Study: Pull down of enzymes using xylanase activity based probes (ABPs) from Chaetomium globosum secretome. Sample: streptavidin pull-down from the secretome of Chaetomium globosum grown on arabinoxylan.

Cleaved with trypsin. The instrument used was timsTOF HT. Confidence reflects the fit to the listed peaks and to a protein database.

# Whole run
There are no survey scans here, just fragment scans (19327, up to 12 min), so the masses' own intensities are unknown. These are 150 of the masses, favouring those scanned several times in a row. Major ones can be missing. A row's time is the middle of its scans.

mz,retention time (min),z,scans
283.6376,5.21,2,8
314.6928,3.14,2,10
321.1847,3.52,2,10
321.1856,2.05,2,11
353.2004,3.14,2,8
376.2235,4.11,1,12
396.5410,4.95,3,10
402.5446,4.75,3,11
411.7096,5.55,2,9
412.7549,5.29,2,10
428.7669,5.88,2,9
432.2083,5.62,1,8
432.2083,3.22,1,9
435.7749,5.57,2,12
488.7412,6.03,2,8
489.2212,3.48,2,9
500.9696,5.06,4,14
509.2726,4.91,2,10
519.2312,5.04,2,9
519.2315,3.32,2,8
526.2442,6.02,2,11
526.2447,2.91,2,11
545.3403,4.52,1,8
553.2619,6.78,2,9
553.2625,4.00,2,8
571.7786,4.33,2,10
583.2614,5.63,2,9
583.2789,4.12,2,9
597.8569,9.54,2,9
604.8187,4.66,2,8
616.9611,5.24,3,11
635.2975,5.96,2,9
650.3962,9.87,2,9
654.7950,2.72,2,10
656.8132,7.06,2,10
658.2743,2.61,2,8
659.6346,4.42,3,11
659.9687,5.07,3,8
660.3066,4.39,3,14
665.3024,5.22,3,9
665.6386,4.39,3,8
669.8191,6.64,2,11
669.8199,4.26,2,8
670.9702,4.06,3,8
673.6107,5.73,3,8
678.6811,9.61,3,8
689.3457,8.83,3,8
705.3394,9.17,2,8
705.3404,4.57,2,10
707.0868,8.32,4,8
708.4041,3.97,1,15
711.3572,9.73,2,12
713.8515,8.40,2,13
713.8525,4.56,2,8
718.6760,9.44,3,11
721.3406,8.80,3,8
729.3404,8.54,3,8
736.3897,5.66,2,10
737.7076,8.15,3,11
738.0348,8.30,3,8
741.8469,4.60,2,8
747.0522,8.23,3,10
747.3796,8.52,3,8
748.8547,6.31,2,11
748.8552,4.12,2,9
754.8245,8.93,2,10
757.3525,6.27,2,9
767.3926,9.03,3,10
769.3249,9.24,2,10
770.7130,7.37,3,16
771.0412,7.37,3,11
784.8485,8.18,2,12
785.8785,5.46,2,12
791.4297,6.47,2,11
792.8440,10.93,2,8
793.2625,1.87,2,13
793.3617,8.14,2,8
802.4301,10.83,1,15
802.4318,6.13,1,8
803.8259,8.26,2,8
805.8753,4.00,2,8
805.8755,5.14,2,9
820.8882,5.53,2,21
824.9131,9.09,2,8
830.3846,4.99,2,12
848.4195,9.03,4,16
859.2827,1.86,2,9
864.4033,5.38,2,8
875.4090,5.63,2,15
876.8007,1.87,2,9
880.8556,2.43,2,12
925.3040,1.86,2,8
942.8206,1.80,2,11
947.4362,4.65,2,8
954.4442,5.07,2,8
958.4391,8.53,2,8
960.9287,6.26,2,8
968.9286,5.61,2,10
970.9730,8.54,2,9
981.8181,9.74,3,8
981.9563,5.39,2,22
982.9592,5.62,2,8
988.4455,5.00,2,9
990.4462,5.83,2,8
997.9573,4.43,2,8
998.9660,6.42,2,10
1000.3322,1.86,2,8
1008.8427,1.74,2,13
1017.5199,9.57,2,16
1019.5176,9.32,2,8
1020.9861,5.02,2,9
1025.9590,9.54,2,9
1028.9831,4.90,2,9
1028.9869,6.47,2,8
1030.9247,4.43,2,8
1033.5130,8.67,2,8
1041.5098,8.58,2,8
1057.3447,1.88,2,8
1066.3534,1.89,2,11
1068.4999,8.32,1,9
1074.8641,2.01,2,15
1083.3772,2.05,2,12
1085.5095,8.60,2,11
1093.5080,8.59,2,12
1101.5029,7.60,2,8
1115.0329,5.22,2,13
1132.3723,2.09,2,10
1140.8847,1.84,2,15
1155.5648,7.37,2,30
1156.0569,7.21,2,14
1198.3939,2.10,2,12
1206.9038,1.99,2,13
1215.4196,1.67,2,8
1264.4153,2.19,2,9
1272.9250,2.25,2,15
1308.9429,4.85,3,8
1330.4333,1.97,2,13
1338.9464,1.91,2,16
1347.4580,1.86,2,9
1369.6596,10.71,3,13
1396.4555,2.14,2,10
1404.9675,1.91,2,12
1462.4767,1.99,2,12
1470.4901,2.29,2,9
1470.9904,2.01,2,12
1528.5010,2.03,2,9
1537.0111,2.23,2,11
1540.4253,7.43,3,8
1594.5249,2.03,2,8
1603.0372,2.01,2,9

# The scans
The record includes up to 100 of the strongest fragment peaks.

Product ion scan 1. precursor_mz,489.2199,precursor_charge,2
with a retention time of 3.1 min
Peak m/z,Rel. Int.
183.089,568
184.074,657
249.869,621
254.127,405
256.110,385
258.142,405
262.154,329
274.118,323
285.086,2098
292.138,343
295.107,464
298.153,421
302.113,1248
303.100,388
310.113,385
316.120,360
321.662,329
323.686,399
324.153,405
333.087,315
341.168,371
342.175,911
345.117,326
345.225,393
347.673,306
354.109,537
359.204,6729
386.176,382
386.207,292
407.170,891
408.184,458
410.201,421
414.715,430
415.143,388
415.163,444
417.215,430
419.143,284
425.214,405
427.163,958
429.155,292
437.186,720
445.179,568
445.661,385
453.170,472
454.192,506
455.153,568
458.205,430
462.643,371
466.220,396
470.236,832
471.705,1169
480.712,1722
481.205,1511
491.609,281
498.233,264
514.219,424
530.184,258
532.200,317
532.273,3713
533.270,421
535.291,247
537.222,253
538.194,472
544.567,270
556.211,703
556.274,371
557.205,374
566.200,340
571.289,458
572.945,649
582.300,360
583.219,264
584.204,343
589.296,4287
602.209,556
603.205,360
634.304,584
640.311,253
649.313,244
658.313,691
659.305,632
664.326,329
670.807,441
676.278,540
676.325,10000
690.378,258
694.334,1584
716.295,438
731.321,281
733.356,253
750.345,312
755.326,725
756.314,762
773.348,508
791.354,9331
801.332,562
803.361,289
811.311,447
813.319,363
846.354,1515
Peaks accounted for:
y2	262.154
y3	359.204
y5	589.296
y6	676.325
y7	791.354
b2	302.113
b6	716.295
y3-NH3	342.175
y4-H2O	470.236
y5-H2O	571.289
y6-H2O	658.313
y6-NH3	659.305
y7-H2O	773.348
a2	274.118
precursor-NH3^2+	480.712
Plausible peptides:
1) WDSTEPSR	high

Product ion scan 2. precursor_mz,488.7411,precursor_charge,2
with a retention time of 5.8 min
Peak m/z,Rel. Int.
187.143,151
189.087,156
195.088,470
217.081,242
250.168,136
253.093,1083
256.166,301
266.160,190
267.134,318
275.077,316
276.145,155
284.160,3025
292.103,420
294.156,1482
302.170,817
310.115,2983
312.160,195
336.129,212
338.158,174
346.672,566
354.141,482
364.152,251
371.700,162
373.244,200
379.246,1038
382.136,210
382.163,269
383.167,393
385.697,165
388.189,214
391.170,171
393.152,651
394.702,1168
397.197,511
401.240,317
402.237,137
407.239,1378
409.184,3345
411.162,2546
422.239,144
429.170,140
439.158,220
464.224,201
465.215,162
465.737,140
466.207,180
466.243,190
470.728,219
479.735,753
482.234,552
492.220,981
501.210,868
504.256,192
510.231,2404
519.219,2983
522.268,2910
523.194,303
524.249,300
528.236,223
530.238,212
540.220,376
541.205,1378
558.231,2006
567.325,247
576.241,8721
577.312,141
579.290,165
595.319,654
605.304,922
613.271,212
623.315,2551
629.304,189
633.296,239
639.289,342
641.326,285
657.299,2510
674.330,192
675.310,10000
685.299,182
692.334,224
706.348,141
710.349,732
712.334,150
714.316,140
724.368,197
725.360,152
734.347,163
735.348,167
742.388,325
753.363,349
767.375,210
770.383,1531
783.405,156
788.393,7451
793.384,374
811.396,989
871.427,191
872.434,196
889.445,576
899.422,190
Peaks accounted for:
y2	267.134
y3	382.163
y4	519.219
y5	576.241
y6	675.310
y6^2+	338.158
y7	788.393
y7^2+	394.702
y8	889.445
b2	189.087
b3	302.170
b4	401.240
b6	595.319
b7	710.349
b8	811.396
y3-H2O	364.152
y4-H2O	501.210
y5-H2O	558.231
y6-H2O	657.299
y7-H2O	770.383
y7-H2O^2+	385.697
y8-H2O	871.427
b3-H2O	284.160
b6-H2O	577.312
b7-H2O	692.334
b7-H2O^2+	346.672
b8-H2O	793.384
b8-H2O^2+	397.197
a4	373.244
a6	567.325
precursor-H2O^2+	479.735
int(GH)	195.088
int(DT)	217.081
int(HD)	253.093
int(VGH)	294.156
int(GHD)	310.115
int(HDT-H2O)	336.129
int(HDT)	354.141
int(LVGH)	407.239
int(VGHD)	409.184
int(GHDT)	411.162
y8-H2O isotope	872.434
Plausible peptides:
1) STLVGHDTF	high

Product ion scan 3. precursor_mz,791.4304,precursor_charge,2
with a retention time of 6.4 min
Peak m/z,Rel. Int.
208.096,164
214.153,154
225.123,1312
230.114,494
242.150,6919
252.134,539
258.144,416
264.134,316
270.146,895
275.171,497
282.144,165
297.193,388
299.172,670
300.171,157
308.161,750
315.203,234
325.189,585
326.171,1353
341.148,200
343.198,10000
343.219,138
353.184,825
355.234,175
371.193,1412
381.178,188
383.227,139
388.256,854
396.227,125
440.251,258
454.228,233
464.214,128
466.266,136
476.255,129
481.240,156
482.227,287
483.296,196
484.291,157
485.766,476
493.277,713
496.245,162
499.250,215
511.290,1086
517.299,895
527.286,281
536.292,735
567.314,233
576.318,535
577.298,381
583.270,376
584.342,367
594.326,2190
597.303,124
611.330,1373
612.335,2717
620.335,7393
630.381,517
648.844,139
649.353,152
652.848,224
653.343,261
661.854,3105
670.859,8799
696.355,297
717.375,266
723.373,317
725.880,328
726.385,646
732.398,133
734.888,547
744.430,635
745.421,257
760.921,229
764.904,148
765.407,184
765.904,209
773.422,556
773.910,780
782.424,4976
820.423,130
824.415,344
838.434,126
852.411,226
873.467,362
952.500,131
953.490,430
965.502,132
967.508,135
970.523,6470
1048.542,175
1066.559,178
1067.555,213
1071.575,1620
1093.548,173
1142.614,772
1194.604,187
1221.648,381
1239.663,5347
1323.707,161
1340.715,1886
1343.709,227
Peaks accounted for:
y2	275.171
y3	388.256
y4	517.299
y5	630.381
y6	744.430
y7	873.467
y8	970.523
y8^2+	485.766
y9	1071.575
y9^2+	536.292
y10	1142.614
y11	1239.663
y11^2+	620.335
y12	1340.715
y12^2+	670.859
y13^2+	734.888
b2	242.150
b3	343.198
b4	440.251
b5	511.290
b6	612.335
b8	838.434
b11	1194.604
y2-NH3	258.144
y8-H2O	952.500
y8-NH3	953.490
y9-H2O^2+	527.286
y11-H2O	1221.648
y11-H2O^2+	611.330
y12-H2O^2+	661.854
y13-H2O^2+	725.880
b2-NH3	225.123
b3-H2O	325.189
b3-NH3	326.171
b5-H2O	493.277
b6-H2O	594.326
b8-H2O	820.423
b10-NH3	1048.542
a2	214.153
a3	315.203
a5	483.296
a6	584.342
precursor-H2O^2+	782.424
int(QT)	230.114
int(TPA-H2O)	252.134
int(TPA)	270.146
int(PEN)	341.148
int(ELQ-H2O)	353.184
int(ELQ)	371.193
int(PENL)	454.228
int(PATPE)	496.245
int(PENLE)	583.270
int(PENLEL)	696.355
Plausible peptides:
1) LQTPATPENLELQK	high

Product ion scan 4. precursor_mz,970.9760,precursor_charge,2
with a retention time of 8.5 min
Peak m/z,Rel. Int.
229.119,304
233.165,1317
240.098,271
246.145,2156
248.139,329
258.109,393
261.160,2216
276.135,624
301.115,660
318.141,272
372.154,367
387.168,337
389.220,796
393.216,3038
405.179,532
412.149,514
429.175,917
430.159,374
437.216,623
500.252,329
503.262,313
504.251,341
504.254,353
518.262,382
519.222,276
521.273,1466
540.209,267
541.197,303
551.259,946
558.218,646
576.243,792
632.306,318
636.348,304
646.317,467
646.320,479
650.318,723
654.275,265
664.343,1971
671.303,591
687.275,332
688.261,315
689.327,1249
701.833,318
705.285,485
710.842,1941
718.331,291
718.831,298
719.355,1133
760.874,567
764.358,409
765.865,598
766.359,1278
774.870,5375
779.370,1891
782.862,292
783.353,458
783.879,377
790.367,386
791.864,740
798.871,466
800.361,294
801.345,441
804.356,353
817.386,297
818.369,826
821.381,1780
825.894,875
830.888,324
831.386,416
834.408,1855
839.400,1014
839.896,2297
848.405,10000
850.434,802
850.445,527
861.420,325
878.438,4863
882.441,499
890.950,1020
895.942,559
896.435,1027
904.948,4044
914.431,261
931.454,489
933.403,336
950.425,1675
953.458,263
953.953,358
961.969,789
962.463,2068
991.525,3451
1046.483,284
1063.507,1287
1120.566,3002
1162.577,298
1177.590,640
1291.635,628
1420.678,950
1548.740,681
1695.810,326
Peaks accounted for:
y2	246.145
y3	393.216
y4	521.273
y5	650.318
y6	764.358
y7	821.381
y8	950.425
y9	1063.507
y10	1162.577
y16^2+	914.431
b4	437.216
b5	551.259
b6	664.343
b7	779.370
b8	878.438
b9	991.525
b10	1120.566
b11	1177.590
b12	1291.635
b12^2+	646.317
b13	1420.678
b13^2+	710.842
b14	1548.740
b14^2+	774.870
b15	1695.810
b15^2+	848.405
b16^2+	904.948
y2-NH3	229.119
y4-H2O	503.262
y4-NH3	504.251
y5-H2O	632.306
y7-NH3	804.356
y8-NH3	933.403
y9-NH3	1046.483
b8-NH3	861.420
b13-H2O^2+	701.833
b14-H2O^2+	765.865
b14-NH3^2+	766.359
b15-H2O^2+	839.400
b15-NH3^2+	839.896
b16-H2O^2+	895.942
b16-NH3^2+	896.435
a6	636.348
a8	850.445
precursor-H2O^2+	961.969
precursor-NH3^2+	962.463
int(FI-CO)	233.165
int(EQ-H2O)	240.098
int(QF-CO)	248.139
int(EQ)	258.109
int(FI)	261.160
int(QF)	276.135
int(EGN)	301.115
int(NEQ)	372.154
int(EQF-H2O)	387.168
int(QFI)	389.220
int(EQF)	405.179
int(GNEQ)	429.175
int(EGNE)	430.159
int(EQFI)	518.262
int(NEQF)	519.222
Plausible peptides:
1) LGEHNIDVLEGNEQFIN	high

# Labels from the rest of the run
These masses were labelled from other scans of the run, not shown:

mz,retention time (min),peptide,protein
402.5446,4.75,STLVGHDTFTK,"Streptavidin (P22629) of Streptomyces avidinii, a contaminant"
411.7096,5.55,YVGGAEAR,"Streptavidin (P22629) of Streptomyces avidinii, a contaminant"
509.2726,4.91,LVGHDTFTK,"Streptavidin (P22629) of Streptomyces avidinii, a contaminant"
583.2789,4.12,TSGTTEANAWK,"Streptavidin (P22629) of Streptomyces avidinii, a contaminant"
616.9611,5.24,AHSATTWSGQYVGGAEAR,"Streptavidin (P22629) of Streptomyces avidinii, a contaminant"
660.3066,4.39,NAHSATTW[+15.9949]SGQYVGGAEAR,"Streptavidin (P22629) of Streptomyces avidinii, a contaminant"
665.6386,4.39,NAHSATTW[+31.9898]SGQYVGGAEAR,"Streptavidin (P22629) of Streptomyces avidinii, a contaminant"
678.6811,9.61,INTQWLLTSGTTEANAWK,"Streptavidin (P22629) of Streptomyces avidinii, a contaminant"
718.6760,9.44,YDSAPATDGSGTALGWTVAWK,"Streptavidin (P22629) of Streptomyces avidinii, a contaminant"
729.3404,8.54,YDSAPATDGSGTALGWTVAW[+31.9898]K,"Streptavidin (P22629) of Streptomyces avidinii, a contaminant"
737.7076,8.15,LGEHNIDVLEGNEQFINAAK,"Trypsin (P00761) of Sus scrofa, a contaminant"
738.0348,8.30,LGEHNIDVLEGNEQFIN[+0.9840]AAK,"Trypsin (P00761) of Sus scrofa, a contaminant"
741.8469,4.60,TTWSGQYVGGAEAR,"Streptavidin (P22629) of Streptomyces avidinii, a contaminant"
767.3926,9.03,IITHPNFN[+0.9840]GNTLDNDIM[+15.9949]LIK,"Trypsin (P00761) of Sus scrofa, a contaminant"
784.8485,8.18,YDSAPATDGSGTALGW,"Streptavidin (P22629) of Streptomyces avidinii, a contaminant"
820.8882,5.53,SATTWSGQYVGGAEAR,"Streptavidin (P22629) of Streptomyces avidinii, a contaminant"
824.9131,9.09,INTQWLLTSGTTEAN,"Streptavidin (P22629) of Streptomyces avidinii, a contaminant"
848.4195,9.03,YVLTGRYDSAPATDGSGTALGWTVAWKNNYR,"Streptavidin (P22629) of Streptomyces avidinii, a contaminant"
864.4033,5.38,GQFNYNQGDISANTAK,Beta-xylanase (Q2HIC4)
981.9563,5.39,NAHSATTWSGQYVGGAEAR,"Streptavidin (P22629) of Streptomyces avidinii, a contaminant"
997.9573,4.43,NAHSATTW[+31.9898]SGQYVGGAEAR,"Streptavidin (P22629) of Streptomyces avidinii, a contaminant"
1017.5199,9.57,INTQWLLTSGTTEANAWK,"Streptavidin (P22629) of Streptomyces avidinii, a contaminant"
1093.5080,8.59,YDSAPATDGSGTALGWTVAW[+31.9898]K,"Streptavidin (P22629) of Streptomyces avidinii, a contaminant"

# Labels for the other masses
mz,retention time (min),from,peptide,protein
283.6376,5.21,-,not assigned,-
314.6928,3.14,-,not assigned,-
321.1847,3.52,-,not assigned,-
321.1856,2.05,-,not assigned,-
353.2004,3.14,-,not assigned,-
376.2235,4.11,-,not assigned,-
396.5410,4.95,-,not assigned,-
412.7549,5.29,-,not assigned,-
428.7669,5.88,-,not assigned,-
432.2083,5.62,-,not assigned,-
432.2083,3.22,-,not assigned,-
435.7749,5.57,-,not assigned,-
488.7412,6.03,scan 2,STLVGHDTF,"Streptavidin (P22629) of Streptomyces avidinii, a contaminant"
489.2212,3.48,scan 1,WDSTEPSR,Beta-xylanase (Q2HIC4)
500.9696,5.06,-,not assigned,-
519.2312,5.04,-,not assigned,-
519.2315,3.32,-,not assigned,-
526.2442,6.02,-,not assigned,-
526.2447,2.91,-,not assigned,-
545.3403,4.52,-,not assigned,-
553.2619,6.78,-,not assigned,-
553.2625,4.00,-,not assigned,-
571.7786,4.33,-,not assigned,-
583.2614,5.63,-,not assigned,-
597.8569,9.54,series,"likely a PEG-type polymer or detergent, in a series with steps of C2H4O",-
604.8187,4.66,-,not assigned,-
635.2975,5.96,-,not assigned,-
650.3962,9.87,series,"likely a PEG-type polymer or detergent, in a series with steps of C2H4O",-
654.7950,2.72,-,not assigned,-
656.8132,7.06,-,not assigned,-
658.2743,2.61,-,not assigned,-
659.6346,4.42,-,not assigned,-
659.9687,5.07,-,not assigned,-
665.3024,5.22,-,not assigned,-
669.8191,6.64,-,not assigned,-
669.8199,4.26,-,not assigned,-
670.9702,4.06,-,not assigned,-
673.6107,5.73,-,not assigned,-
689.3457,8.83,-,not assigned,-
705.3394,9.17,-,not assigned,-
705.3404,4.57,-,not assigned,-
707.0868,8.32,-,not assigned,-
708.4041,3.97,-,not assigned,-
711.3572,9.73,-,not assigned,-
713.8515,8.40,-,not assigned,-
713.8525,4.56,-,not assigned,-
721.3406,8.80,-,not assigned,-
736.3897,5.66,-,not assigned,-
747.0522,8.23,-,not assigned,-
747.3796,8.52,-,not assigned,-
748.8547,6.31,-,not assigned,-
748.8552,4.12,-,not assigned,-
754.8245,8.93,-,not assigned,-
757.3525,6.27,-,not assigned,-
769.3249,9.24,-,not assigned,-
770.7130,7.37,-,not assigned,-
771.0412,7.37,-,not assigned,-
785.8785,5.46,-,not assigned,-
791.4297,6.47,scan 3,LQTPATPENLELQK,Beta-xylanase (Q2H7X4)
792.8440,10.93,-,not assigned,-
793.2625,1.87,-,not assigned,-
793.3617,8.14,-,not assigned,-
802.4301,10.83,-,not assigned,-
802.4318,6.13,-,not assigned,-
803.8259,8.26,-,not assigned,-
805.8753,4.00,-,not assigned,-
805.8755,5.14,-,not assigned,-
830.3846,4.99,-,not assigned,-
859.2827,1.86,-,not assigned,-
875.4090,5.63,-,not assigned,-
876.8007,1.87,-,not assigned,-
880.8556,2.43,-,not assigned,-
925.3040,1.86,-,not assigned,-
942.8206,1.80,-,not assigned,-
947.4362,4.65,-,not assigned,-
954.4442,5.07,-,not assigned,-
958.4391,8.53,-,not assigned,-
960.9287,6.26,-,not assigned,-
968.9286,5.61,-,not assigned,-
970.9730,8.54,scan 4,LGEHNIDVLEGNEQFIN,"Trypsin (P00761) of Sus scrofa, a contaminant"
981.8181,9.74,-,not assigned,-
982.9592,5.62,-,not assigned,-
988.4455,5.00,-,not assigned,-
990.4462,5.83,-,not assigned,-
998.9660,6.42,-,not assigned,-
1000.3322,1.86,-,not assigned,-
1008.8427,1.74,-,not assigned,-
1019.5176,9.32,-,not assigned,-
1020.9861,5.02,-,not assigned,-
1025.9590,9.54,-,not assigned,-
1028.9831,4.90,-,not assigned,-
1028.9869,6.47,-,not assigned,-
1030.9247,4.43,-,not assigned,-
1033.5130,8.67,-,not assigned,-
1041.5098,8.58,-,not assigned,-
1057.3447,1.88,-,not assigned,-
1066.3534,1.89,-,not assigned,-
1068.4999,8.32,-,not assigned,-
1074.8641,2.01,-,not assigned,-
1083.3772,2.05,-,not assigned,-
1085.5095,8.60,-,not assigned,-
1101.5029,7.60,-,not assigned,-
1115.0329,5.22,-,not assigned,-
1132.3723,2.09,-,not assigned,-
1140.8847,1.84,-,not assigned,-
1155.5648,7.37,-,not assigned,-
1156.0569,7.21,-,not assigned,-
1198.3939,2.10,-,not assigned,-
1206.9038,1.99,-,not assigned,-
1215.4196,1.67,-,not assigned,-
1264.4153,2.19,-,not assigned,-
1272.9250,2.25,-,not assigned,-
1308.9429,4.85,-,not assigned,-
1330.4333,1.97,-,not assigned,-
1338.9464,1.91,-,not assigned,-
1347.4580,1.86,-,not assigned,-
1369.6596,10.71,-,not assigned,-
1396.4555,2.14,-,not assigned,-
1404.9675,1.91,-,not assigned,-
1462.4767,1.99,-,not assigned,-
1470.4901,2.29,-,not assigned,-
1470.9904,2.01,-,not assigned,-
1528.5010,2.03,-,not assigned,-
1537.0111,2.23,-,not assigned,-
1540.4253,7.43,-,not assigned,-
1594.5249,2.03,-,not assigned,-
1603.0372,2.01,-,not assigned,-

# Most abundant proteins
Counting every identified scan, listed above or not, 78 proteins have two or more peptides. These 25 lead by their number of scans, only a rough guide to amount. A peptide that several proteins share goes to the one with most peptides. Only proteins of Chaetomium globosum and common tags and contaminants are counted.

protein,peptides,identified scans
"Streptavidin (P22629, Streptomyces avidinii), a common contaminant",56,401
"Trypsin (P00761, Sus scrofa), a common contaminant",35,111
"Beta-xylanase (CHGG_03680, Q2H7X4)",29,86
"Beta-xylanase (CHGG_00030, Q2HIC4)",20,56
"Beta-xylanase (CHGG_00304, Q2HHK0)",12,23
"1,3-beta-glucanosyltransferase (CHGG_07409, Q2GX95)",9,22
"Keratin, type II cytoskeletal 1 (KRT1, P04264, Homo sapiens), a common contaminant",17,21
"Catalase (CHGG_02976, Q2H9X8)",17,21
"6-phosphogluconolactonase (CHGG_04629, Q2H0R7)",11,21
"Uncharacterized protein (CHGG_01393, Q2HEG1)",7,21
"Uncharacterized protein (CHGG_08078, Q2GVC6)",5,21
"Calmodulin (CHGG_07277, Q2GXM7)",10,20
"Beta-xylanase (CHGG_10969, Q2GM35)",12,19
"Beta-xylosidase C-terminal Concanavalin A-like domain-containing protein (CHGG_05432, Q2H7D3)",12,17
"Rhamnogalacturonase A/B/Epimerase-like pectate lyase domain-containing protein (CHGG_00746, Q2HGA8)",12,15
"Alpha-L-arabinofuranosidase (CHGG_03608, Q2H846)",9,15
"Keratin, type II cytoskeletal 2 epidermal (KRT2, P35908, Homo sapiens), a common contaminant",12,14
"Keratin, type I cytoskeletal 10 (KRT10, P13645, Homo sapiens), a common contaminant",10,14
"Alpha-galactosidase (CHGG_10627, Q2GN27)",10,13
"Heat shock 70 kDa protein (CHGG_08262, Q2GUU2)",8,13
"Cytochrome c (CHGG_07891, Q2GVW3)",7,13
"Polyubiquitin (CHGG_09109, Q2GSE5)",4,13
"alpha-1,2-Mannosidase (CHGG_09125, Q2GSC9)",10,12
"Beta-galactosidase (CHGG_08387, Q2GUG7)",8,12
"FAD/NAD(P)-binding domain-containing protein (CHGG_03868, Q2H2X8)",6,12